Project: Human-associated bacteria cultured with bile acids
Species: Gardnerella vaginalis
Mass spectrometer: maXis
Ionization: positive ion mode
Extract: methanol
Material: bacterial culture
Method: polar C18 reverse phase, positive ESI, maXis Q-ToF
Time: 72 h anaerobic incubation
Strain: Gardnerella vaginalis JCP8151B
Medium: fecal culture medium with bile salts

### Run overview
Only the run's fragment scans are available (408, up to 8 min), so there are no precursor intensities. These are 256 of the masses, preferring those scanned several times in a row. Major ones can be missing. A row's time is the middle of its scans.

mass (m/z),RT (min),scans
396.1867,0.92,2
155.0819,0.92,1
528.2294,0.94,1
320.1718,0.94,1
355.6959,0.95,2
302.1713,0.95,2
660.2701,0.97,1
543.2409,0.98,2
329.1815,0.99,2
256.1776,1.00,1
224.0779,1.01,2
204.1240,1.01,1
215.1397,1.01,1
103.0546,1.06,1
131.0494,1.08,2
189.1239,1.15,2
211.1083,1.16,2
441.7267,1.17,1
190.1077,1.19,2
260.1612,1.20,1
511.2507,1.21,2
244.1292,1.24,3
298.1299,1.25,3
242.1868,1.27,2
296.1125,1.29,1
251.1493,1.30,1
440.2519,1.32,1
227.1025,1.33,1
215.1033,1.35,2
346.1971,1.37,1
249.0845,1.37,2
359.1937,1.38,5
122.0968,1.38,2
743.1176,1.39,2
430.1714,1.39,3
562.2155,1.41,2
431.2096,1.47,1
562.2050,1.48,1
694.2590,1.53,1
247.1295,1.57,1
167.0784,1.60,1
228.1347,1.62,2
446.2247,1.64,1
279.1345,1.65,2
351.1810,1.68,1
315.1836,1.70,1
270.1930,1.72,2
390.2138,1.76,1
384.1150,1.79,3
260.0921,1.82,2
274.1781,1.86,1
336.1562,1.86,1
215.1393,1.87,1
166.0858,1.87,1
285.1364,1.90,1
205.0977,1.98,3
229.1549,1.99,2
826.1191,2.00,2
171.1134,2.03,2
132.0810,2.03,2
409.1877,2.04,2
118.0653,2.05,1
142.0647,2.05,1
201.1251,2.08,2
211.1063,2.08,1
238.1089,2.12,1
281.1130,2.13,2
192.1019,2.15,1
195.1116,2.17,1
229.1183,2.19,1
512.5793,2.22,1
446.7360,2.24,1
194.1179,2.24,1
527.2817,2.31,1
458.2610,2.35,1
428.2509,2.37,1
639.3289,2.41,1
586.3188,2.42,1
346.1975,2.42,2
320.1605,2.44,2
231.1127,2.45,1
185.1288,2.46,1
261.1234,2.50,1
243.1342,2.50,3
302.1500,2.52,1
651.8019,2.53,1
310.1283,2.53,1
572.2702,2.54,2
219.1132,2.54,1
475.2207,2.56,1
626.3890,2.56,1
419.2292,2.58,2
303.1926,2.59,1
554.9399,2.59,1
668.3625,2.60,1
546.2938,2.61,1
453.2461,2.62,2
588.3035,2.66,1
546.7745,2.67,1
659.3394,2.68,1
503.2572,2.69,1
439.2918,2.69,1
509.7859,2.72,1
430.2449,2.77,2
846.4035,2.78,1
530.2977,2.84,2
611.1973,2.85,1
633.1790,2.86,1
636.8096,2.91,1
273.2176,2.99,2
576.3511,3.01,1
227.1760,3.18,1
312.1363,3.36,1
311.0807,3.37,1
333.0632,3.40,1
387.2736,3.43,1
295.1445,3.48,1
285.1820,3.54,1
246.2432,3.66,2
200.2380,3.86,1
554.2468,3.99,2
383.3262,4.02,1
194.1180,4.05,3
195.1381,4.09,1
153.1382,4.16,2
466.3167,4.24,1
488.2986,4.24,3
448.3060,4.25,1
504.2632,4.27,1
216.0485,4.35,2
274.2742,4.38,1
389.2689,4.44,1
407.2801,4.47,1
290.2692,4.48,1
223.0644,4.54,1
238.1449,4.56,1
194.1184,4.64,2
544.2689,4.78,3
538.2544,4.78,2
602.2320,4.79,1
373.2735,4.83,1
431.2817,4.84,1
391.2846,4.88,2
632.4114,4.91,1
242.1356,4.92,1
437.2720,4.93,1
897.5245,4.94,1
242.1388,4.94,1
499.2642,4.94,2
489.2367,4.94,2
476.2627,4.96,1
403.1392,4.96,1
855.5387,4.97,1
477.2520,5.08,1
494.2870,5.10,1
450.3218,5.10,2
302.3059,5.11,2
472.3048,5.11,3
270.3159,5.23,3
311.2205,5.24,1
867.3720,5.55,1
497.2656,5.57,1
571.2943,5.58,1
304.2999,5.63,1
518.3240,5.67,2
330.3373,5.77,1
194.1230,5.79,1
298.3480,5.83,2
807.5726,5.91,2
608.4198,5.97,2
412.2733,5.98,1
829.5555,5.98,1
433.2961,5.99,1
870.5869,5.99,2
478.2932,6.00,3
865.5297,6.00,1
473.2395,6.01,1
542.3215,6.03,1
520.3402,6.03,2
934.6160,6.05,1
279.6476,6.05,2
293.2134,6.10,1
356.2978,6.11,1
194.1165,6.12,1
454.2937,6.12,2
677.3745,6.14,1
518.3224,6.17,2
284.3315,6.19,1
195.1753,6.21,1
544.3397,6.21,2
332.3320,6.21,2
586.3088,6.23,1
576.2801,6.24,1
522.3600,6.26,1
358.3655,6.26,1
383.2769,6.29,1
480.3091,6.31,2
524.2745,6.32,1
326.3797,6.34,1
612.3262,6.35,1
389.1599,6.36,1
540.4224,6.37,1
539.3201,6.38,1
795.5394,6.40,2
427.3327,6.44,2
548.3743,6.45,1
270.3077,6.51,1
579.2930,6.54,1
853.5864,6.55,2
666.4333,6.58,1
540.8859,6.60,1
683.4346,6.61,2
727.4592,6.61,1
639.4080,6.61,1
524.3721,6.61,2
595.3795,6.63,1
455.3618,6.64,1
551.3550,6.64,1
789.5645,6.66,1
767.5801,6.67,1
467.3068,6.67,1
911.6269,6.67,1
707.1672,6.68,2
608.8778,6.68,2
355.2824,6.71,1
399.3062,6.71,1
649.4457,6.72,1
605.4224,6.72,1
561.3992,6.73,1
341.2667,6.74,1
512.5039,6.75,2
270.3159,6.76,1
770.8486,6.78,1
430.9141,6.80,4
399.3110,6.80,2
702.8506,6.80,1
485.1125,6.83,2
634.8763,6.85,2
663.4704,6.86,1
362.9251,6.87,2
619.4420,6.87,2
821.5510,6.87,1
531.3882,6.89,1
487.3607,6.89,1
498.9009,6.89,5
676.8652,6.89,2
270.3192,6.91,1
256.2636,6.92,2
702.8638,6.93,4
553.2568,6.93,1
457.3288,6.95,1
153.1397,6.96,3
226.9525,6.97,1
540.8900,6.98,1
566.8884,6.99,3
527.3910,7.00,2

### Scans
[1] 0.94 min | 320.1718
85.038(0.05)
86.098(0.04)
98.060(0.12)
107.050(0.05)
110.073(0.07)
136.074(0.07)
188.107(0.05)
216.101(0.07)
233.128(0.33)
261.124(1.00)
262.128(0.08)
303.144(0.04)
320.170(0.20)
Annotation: [M+H]+ of C15H21N5O3; a weak lead is N=C(N)NCCCC1NC(=O)C(Cc2ccc(O)cc2)NC1=O or something close to it.
Peak assignments: 98.060 C5H8NO+ | 107.050 C7H7O+ | 188.107 C12H14NO+ | 233.128 C13H17N2O2+ | 261.124 C14H17N2O3+ | 320.170 precursor

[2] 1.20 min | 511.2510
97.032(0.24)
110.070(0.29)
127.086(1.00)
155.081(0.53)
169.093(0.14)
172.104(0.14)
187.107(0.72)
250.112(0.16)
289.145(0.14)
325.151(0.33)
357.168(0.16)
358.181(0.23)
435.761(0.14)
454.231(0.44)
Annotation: [M+H]+ of C22H34N6O8; a weak lead is CC(NC(=O)C1CCCN1C(=O)CNC(=O)C1CC(O)CN1C(=O)C1CCCN1C(=O)CN)C(=O)O or something close to it. Class: Polypeptides. This scan alone may not settle the call.
Structure candidates for C22H34N6O8 [M+H]+, most likely first: CC(NC(=O)C1CCCN1C(=O)CNC(=O)C1CC(O)CN1C(=O)C1CCCN1C(=O)CN)C(=O)O 0.36 | not listed 0.64
Peak assignments: 155.081 C7H11N2O2+ | 289.145 C17H21O4+ | 325.151 C14H21N4O5+ | 454.231 C20H32N5O7+

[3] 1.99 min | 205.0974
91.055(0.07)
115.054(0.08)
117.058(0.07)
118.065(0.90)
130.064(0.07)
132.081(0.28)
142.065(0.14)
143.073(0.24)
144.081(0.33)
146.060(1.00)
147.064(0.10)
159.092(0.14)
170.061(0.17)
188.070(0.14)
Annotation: Neutral formula C11H12N2O2 ([M+H]+); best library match Tryptophan, SMILES NC(Cc1c[nH]c2ccccc12)C(=O)O.
Peak assignments: 91.055 C7H7+ | 115.054 C9H7+ | 118.065 C8H8N+ from *c1c[nH]c2ccccc12 | 132.081 C9H10N+ from *Cc1c[nH]c2ccccc12 | 142.065 C10H8N+ | 143.073 C10H9N+• | 144.081 C10H10N+ | 146.060 C9H8NO+ | 159.092 C10H11N2+ tryptophan immonium | 170.061 C11H8NO+ | 188.070 C11H10NO2+

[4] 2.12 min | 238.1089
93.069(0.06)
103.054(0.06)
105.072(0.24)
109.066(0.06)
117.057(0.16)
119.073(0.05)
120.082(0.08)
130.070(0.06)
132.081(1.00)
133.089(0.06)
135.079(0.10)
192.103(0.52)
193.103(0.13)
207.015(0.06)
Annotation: [M+H]+ of C12H15NO4; a weak lead is 2-[(2-methoxyacetyl)amino]-3-phenylpropanoic acid, COCC(=O)NC(Cc1ccccc1)C(=O)O or something close to it. Class: Carboxylic acids and derivatives.
Structure candidates for C12H15NO4 [M+H]+, most likely first: 2-[(2-methoxyacetyl)amino]-3-phenylpropanoic acid, COCC(=O)NC(Cc1ccccc1)C(=O)O 0.34 | N-lactoyl-phenylalanine, CC(O)C(=O)NC(Cc1ccccc1)C(=O)O 0.05 | not listed 0.61
Peak assignments: 93.069 C7H9+ | 103.054 C8H7+ | 109.066 C7H9O+ | 117.057 C8H7N+• | 120.082 C8H10N+ | 132.081 C9H10N+ | 192.103 C11H14NO2+

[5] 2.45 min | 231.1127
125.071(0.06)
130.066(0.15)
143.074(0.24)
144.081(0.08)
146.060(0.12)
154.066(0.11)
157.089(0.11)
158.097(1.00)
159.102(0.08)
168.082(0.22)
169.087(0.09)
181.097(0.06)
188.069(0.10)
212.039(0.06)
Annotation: Tentative: Tetrahydroharman-3-carboxylic acid (C13H14N2O2, [M+H]+), c1ccc2[nH]c3c(c2c1)CC(C(=O)O)NC3C, or a close isomer.
Peak assignments: 130.066 C9H8N+ | 143.074 C10H9N+• | 144.081 C10H10N+ | 146.060 C9H8NO+ | 154.066 C11H8N+ | 157.089 C11H11N+• | 158.097 C11H12N+ | 168.082 C12H10N+

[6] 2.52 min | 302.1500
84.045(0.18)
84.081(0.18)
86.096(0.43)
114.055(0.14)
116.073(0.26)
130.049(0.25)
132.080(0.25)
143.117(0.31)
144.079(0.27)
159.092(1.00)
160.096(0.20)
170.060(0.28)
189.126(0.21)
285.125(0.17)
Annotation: [M+H]+ of C16H19N3O3; probably trp-pro, NC(Cc1c[nH]c2ccccc12)C(=O)N1CCCC1C(=O)O or a near isomer. Class: Carboxylic acids and derivatives.
Peak assignments: 84.045 C4H6NO+ | 84.081 C5H10N+ | 86.096 C5H12N+ | 114.055 C5H8NO2+ | 130.049 C5H8NO3+ | 132.080 C9H10N+ | 159.092 C10H11N2+ | 170.060 C11H8NO+ | 189.126 C11H15N3+• | 285.125 C16H17N2O3+

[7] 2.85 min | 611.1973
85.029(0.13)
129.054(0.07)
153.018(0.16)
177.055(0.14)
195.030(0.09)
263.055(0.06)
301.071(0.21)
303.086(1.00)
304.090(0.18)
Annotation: [M+H]+ of C28H34O15; a weak lead is Hesperidin, COc1ccc(C2CC(=O)c3c(O)cc(OC4OC(COC5OC(C)C(O)C(O)C5O)C(O)C(O)C4O)cc3O2)cc1O or something close to it. Class: Flavonoids.
Peak assignments: 85.029 C4H5O2+ | 129.054 C6H9O3+ | 153.018 C7H5O4+ | 177.055 C10H9O3+ | 195.030 C9H7O5+ | 263.055 C13H11O6+ | 301.071 C16H13O6+ | 303.086 C16H15O6+

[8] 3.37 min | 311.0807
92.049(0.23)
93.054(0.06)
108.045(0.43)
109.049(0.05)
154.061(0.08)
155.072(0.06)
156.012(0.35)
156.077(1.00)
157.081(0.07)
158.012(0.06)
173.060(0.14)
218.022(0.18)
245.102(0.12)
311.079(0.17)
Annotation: [M+H]+ of C12H14N4O4S. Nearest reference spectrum Sulfadimethoxine, COc1cc(NS(=O)(=O)c2ccc(N)cc2)nc(OC)n1; the fit is partial, so an isomer is as likely. The spectrum does not separate it from Sulfadoxine (COc1ncnc(NS(=O)(=O)c2ccc(N)cc2)c1OC).
Peak assignments: 92.049 C6H6N+ | 108.045 C6H6NO+ | 154.061 C6H8N3O2+ | 156.012 C6H6NO2S+ | 156.077 C6H10N3O2+ | 218.022 C6H8N3O4S+ | 311.079 precursor

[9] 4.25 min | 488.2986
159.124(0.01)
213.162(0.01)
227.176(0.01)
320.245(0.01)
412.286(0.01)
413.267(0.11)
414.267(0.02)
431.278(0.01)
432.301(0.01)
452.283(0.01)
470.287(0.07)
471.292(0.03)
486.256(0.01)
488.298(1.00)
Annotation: [M+Na]+ of C26H43NO6; probably glycocholic acid, CC(CCC(=O)NCC(=O)O)C1CCC2C3C(O)CC4CC(O)CCC4(C)C3CC(O)C12C or a near isomer. Class: Steroids and steroid derivatives.
Structure candidates for C26H43NO6 [M+Na]+, most likely first: glycocholic acid, CC(CCC(=O)NCC(=O)O)C1CCC2C3C(O)CC4CC(O)CCC4(C)C3CC(O)C12C 0.37 | CC(CCC(=O)NCC(=O)O)C1CCC2C3CC(O)C4CC(O)CCC4(C)C3CC(O)C12C 0.11 | CC(CCC(=O)NCC(=O)O)C1CCC2C3(O)CCC4CC(O)CCC4(C)C3CC(O)C12C 0.05 | not listed 0.47
Peak assignments: 320.245 C16H34NO5+ | 412.286 C26H38NO3+ | 413.267 C24H38NaO4+ | 414.267 C25H36NO4+ | 470.287 C26H41NNaO5+ | 488.298 precursor

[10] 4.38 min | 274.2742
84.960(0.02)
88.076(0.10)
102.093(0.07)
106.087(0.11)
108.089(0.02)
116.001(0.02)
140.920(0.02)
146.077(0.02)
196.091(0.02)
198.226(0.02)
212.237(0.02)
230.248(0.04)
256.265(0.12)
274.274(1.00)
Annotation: [M+H]+ of C16H35NO2; a weak lead is Lauryldiethanolamine, CCCCCCCCCCCCN(CCO)CCO or something close to it. Class: Organonitrogen compounds.
Peak assignments: 88.076 C4H10NO+ | 106.087 C4H12NO2+ | 212.237 C14H30N+ | 230.248 C14H32NO+ | 256.265 C16H34NO+ | 274.274 precursor

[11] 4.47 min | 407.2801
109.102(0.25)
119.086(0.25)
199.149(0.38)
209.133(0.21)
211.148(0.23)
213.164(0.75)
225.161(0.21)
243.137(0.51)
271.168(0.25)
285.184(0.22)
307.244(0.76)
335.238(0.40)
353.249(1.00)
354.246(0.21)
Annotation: [M+H]+ of C24H38O5. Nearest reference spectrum 3-alpha-7-beta-12-keto, CC(CCC(=O)O)C1CCC2C3C(O)CC4CC(O)CCC4(C)C3CC(=O)C12C; the fit is partial, so an isomer is as likely.
Peak assignments: 109.102 C8H13+ | 119.086 C9H11+ | 199.149 C15H19+ | 211.148 C16H19+ | 213.164 C16H21+ | 307.244 C23H31+ | 335.238 C24H31O+ | 353.249 C24H33O2+

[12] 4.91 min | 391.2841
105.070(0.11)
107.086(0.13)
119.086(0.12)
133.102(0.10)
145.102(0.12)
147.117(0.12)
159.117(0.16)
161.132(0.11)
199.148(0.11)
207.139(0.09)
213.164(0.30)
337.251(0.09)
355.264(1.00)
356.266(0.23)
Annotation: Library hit: cholic acid; C24H40O5; [M+H-H2O]+; CC(CCC(=O)O)C1CCC2C3C(O)CC4CC(O)CCC4(C)C3CC(O)C12C. Could also be Cygnocholic acid (CC(CCC(=O)O)C1CC(O)C2C3C(O)CC4CC(O)CCC4(C)C3CCC12C). Belongs to Lipids and lipid-like molecules > Steroids and steroid derivatives.
Peak assignments: 105.070 C8H9+ | 107.086 C8H11+ | 119.086 C9H11+ | 133.102 C10H13+ | 145.102 C11H13+ | 147.117 C11H15+ | 159.117 C12H15+ | 161.132 C12H17+ | 199.148 C15H19+ | 207.139 C13H19O2+ | 213.164 C16H21+ | 355.264 C24H35O2+

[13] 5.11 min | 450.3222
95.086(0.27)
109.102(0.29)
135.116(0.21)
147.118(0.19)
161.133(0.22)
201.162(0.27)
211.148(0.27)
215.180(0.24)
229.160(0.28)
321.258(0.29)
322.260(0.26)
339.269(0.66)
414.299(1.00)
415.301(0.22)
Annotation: Level 3: C26H43NO5 | [M+H]+ | glycodeoxycholic acid or isomer | CC(CCC(=O)NCC(=O)O)C1CCC2C3CCC4CC(O)CCC4(C)C3CC(O)C12C. (Steroids and steroid derivatives).
Peak assignments: 109.102 C8H13+ | 135.116 C10H15+ | 161.133 C12H17+ | 211.148 C16H19+ | 215.180 C16H23+ | 229.160 C16H21O+ | 321.258 C24H33+ | 322.260 C16H36NO5+ | 339.269 C24H35O+ | 414.299 C26H40NO3+

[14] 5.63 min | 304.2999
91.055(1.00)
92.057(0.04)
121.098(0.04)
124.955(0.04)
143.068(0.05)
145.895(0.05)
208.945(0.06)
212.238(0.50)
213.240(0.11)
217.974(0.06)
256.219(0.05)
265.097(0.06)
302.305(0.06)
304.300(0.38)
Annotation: [M]+ of C21H38N; probably Benzododecinium, CCCCCCCCCCCC[N+](C)(C)Cc1ccccc1 or a near isomer. Class: Benzene and substituted derivatives. This scan alone may not settle the call.
Peak assignments: 91.055 C7H7+ | 212.238 C14H30N+ | 304.300 precursor

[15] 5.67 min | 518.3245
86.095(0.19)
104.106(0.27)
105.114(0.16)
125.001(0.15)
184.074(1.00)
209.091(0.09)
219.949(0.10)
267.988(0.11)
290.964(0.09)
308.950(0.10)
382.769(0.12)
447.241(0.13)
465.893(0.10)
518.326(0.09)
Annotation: Fragments are those of a lysophosphatidylcholine. Mass fits LPC 18:3, C26H48NO7P, as [M+H]+.
Peak assignments: 104.106 C5H14NO+ | 125.001 C2H6O4P+ | 184.074 C5H15NO4P+ | 447.241 C21H38NO7P+• | 518.326 precursor

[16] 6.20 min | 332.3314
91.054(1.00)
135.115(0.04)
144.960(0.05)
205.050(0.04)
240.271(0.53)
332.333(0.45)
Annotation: [M]+ of C23H42N; a weak lead is Benzyl-dimethyl-tetradecylammonium, CCCCCCCCCCCCCC[N+](C)(C)Cc1ccccc1 or something close to it. Class: Benzene and substituted derivatives. This scan alone may not settle the call.
Peak assignments: 91.054 C7H7+ | 332.333 precursor

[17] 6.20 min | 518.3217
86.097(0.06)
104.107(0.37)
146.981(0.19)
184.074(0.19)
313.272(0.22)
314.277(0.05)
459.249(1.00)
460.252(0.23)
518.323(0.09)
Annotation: Tentative: LPC 16:0 (C24H50NO7P, [M+Na]+). (lysophosphatidylcholine).
Peak assignments: 86.097 C5H12N+ | 104.107 C5H14NO+ | 146.981 C2H5NaO4P+ | 459.249 C21H41NaO7P+ | 518.323 precursor

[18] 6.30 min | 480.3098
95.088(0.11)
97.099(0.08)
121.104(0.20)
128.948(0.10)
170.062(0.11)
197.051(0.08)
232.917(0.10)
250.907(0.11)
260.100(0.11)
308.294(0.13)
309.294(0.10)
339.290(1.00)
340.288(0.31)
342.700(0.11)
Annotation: lysophosphatidylethanolamine; LPE 18:1; C23H46NO7P; [M+H]+.
Peak assignments: 308.294 C20H38NO+ | 339.290 C21H39O3+

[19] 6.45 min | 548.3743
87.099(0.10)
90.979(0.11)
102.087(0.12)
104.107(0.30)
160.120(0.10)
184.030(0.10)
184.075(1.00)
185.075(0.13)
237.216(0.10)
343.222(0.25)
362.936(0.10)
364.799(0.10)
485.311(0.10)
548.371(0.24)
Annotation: lysophosphatidylcholine; LPC 20:2; C28H54NO7P; [M+H]+.
Peak assignments: 104.107 C5H14NO+ | 184.030 C8H9O3P+• | 548.371 precursor

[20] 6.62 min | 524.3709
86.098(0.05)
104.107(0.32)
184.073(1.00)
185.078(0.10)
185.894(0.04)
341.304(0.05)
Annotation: Lipid: LPC 18:0 (C26H54NO7P, [M+H]+).
Peak assignments: 104.107 C5H14NO+ | 184.073 C5H15NO4P+ | 341.304 C21H41O3+

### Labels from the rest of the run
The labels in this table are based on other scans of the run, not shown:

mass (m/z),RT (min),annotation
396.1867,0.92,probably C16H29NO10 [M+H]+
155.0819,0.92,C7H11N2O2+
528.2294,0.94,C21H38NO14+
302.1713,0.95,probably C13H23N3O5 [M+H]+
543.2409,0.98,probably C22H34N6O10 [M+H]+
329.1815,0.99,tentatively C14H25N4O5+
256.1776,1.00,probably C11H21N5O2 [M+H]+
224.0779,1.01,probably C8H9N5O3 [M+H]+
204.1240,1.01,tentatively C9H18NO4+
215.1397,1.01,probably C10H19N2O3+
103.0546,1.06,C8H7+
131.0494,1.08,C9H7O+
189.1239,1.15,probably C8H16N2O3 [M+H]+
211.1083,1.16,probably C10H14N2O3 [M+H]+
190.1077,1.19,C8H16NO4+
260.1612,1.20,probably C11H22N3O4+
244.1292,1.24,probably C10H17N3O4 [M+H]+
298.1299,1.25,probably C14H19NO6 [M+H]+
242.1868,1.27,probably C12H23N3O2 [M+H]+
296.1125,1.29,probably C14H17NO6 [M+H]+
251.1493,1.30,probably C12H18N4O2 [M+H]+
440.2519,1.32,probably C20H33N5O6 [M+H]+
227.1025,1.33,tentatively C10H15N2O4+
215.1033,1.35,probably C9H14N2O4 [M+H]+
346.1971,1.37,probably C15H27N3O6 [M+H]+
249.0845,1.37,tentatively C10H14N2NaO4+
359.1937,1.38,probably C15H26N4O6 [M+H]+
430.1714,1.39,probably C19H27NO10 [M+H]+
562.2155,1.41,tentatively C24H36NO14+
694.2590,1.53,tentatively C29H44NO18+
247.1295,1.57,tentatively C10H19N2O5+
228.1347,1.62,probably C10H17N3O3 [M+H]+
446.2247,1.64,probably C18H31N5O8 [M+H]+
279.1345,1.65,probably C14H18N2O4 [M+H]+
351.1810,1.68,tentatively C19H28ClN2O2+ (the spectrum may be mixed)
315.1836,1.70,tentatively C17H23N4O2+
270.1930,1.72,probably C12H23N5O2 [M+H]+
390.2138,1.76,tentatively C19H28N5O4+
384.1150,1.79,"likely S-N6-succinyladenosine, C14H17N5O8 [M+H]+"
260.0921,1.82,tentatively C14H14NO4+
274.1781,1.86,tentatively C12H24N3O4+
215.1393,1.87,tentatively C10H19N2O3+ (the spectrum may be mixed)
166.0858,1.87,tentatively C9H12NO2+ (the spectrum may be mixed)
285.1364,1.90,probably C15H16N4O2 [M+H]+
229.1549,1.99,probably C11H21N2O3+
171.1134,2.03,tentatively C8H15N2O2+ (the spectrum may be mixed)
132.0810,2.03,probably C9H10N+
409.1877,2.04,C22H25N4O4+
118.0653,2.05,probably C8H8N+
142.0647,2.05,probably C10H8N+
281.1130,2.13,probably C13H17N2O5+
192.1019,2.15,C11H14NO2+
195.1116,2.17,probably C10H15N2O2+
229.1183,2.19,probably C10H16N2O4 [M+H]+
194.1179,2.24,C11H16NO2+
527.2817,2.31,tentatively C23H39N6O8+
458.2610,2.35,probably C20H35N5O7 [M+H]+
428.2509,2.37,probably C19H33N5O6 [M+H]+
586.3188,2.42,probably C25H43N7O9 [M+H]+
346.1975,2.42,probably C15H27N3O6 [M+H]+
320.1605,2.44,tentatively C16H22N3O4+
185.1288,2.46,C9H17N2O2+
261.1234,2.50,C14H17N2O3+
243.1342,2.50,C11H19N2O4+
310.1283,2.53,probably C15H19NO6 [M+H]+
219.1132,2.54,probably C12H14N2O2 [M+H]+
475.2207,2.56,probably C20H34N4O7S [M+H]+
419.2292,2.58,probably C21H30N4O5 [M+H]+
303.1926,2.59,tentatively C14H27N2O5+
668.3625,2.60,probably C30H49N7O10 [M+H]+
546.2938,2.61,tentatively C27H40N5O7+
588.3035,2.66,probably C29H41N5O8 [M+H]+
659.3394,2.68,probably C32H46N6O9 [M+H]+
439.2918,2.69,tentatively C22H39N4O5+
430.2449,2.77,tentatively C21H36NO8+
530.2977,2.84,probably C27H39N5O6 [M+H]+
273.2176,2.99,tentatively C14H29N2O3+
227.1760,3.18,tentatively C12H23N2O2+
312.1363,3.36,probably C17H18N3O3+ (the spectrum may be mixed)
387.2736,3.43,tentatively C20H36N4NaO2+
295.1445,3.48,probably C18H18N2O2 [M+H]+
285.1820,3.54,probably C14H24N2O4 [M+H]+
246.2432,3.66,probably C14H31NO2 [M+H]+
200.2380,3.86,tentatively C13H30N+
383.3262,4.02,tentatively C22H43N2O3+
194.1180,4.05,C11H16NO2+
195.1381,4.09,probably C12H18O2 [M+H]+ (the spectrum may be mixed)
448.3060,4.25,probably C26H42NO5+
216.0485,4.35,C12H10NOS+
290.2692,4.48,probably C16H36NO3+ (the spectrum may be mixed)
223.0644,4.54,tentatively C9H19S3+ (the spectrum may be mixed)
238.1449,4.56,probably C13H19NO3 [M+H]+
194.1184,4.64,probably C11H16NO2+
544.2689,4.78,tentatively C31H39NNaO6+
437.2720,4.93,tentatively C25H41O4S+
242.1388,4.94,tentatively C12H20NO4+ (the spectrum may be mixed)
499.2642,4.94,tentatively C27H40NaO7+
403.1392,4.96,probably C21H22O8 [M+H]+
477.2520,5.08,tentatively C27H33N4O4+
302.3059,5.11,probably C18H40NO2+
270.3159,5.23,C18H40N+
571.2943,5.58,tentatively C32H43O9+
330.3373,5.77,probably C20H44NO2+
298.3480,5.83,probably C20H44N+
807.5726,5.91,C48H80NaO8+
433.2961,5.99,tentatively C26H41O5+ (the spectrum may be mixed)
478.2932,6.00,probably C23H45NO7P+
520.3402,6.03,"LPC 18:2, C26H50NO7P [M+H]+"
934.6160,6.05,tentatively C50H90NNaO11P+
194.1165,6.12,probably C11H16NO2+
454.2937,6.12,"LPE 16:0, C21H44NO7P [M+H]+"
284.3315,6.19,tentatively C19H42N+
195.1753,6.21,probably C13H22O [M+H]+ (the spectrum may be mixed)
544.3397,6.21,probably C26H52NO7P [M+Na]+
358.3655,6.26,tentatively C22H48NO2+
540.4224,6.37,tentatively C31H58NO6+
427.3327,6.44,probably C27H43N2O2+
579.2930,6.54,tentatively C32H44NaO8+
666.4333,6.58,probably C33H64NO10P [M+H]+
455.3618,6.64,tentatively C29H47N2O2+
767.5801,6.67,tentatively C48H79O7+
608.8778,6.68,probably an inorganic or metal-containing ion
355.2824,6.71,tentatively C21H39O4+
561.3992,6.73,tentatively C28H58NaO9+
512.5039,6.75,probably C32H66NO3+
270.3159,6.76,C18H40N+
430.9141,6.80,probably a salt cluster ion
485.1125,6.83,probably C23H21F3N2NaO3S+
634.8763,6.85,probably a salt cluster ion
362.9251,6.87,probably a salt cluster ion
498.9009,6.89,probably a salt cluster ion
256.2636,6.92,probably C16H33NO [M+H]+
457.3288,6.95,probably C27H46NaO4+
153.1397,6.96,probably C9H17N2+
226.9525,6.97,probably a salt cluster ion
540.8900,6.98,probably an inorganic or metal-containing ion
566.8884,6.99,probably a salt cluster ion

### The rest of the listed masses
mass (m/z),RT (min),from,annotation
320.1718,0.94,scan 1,"tentatively N=C(N)NCCCC1NC(=O)C(Cc2ccc(O)cc2)NC1=O or an isomer, C15H21N5O3 [M+H]+"
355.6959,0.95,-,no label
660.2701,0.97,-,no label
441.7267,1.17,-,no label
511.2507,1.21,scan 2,"tentatively CC(NC(=O)C1CCCN1C(=O)CNC(=O)C1CC(O)CN1C(=O)C1CCCN1C(=O)CN)C(=O)O or an isomer, C22H34N6O8 [M+H]+"
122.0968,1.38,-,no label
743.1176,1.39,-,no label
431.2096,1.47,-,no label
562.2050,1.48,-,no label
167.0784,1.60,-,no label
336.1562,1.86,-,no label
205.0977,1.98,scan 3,"putatively Tryptophan, C11H12N2O2 [M+H]+"
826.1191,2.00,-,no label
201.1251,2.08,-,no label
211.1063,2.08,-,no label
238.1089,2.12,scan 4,"tentatively 2-[(2-methoxyacetyl)amino]-3-phenylpropanoic acid or an isomer, C12H15NO4 [M+H]+"
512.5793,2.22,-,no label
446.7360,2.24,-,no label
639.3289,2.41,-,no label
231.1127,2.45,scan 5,"tentatively Tetrahydroharman-3-carboxylic acid or an isomer, C13H14N2O2 [M+H]+"
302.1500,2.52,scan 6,"likely trp-pro or an isomer, C16H19N3O3 [M+H]+"
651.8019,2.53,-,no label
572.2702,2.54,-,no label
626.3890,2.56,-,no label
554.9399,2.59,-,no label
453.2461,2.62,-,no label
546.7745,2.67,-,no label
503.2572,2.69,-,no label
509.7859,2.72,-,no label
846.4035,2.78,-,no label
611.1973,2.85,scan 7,"tentatively Hesperidin or an isomer, C28H34O15 [M+H]+"
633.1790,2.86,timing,probably [M+Na]+ of the molecule that gives 611.1973 (tentatively Hesperidin or an isomer)
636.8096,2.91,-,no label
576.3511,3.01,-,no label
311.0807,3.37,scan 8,"tentatively Sulfadimethoxine or an isomer, C12H14N4O4S [M+H]+, often an added standard"
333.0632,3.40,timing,"probably [M+Na]+ of the molecule that gives 311.0807 (tentatively Sulfadimethoxine or an isomer), often an added standard"
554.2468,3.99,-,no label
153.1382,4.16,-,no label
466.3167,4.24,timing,probably [M+H]+ of the molecule that gives 488.2986 (likely glycocholic acid or an isomer)
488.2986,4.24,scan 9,"likely glycocholic acid or an isomer, C26H43NO6 [M+Na]+"
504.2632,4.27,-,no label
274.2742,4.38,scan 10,"tentatively Lauryldiethanolamine or an isomer, C16H35NO2 [M+H]+, usually a lab contaminant"
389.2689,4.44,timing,probably [M+H-H2O]+ of the molecule that gives 407.2801 (tentatively 3-alpha-7-beta-12-keto or an isomer)
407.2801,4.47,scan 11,"tentatively 3-alpha-7-beta-12-keto or an isomer, C24H38O5 [M+H]+"
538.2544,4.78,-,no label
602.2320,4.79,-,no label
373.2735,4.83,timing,probably [M+H-2H2O]+ of the molecule that gives 391.2846 (putatively cholic acid or an isomer)
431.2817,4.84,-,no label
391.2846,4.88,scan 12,"putatively cholic acid or an isomer, C24H40O5 [M+H-H2O]+"
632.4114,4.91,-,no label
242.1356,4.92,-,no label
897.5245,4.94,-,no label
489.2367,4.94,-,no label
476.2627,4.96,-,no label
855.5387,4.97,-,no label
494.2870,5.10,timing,probably [M+2Na-H]+ of the molecule that gives 450.3218 (tentatively glycodeoxycholic acid or an isomer)
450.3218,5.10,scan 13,"tentatively glycodeoxycholic acid or an isomer, C26H43NO5 [M+H]+"
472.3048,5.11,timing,probably [M+Na]+ of the molecule that gives 450.3218 (tentatively glycodeoxycholic acid or an isomer)
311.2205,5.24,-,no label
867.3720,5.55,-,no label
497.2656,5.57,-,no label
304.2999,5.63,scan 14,"likely Benzododecinium or an isomer, C21H38N [M]+, usually a lab contaminant"
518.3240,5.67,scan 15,"LPC 18:3, C26H48NO7P [M+H]+"
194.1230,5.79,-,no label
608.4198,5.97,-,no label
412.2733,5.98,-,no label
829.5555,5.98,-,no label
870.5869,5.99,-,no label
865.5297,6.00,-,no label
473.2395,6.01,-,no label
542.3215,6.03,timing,probably [M+Na]+ of the molecule that gives 520.3402 (LPC 18:2)
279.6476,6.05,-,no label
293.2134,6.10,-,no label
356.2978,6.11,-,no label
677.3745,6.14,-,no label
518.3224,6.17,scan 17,"tentatively LPC 16:0 or an isomer, C24H50NO7P [M+Na]+"
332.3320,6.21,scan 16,"tentatively Benzyl-dimethyl-tetradecylammonium or an isomer, C23H42N [M]+, usually a lab contaminant"
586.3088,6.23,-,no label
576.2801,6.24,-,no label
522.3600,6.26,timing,probably [M+H]+ of the molecule that gives 544.3397 (C26H52NO7P)
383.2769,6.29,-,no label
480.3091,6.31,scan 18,"LPE 18:1, C23H46NO7P [M+H]+"
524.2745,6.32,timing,probably [M+2Na-H]+ of the molecule that gives 480.3091 (LPE 18:1)
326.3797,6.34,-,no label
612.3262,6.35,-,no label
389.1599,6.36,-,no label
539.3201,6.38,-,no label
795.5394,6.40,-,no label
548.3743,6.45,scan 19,"LPC 20:2, C28H54NO7P [M+H]+"
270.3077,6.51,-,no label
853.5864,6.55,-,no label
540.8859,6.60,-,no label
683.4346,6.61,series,"likely a PEG-type polymer or detergent, one of a series with steps of C2H4O"
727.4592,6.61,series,"likely a PEG-type polymer or detergent, one of a series with steps of C2H4O"
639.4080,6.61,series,"likely a PEG-type polymer or detergent, one of a series with steps of C2H4O"
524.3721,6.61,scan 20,"LPC 18:0, C26H54NO7P [M+H]+"
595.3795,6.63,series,"likely a PEG-type polymer or detergent, one of a series with steps of C2H4O"
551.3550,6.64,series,"likely a PEG-type polymer or detergent, one of a series with steps of C2H4O"
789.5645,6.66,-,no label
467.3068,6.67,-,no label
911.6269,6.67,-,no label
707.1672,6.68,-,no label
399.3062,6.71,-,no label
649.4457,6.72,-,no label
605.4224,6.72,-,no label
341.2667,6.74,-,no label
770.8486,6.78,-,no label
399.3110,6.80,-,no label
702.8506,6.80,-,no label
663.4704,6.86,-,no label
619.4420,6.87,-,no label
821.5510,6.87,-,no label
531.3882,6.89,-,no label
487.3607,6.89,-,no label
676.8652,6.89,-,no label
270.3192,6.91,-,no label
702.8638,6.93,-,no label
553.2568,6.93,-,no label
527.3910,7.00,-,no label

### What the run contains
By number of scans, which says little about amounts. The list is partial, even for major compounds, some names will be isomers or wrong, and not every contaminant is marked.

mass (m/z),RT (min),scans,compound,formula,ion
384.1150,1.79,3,likely S-N6-succinyladenosine,C14H17N5O8,[M+H]+
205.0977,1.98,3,putatively Tryptophan,C11H12N2O2,[M+H]+
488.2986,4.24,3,likely glycocholic acid or an isomer,C26H43NO6,[M+Na]+
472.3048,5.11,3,tentatively glycodeoxycholic acid or an isomer,C26H43NO5,probably [M+Na]+
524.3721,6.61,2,LPC 18:0,C26H54NO7P,[M+H]+
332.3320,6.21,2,"tentatively Benzyl-dimethyl-tetradecylammonium or an isomer, usually a lab contaminant",C23H42N,[M]+
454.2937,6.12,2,LPE 16:0,C21H44NO7P,[M+H]+
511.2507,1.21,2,tentatively CC(NC(=O)C1CCCN1C(=O)CNC(=O)C1CC(O)CN1C(=O)C1CCCN1C(=O)CN)C(=O)O or an isomer,C22H34N6O8,[M+H]+
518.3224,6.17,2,tentatively LPC 16:0 or an isomer,C24H50NO7P,[M+Na]+
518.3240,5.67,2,LPC 18:3,C26H48NO7P,[M+H]+
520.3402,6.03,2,LPC 18:2,C26H50NO7P,[M+H]+
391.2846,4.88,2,putatively cholic acid or an isomer,C24H40O5,[M+H-H2O]+
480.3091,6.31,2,LPE 18:1,C23H46NO7P,[M+H]+
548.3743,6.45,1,LPC 20:2,C28H54NO7P,[M+H]+
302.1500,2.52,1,likely trp-pro or an isomer,C16H19N3O3,[M+H]+
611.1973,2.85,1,tentatively Hesperidin or an isomer,C28H34O15,[M+H]+
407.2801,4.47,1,tentatively 3-alpha-7-beta-12-keto or an isomer,C24H38O5,[M+H]+
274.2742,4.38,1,"tentatively Lauryldiethanolamine or an isomer, usually a lab contaminant",C16H35NO2,[M+H]+
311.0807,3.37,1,"tentatively Sulfadimethoxine or an isomer, often an added standard",C12H14N4O4S,[M+H]+
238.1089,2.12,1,tentatively 2-[(2-methoxyacetyl)amino]-3-phenylpropanoic acid or an isomer,C12H15NO4,[M+H]+
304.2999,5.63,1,"likely Benzododecinium or an isomer, usually a lab contaminant",C21H38N,[M]+
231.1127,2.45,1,tentatively Tetrahydroharman-3-carboxylic acid or an isomer,C13H14N2O2,[M+H]+
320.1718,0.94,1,tentatively N=C(N)NCCCC1NC(=O)C(Cc2ccc(O)cc2)NC1=O or an isomer,C15H21N5O3,[M+H]+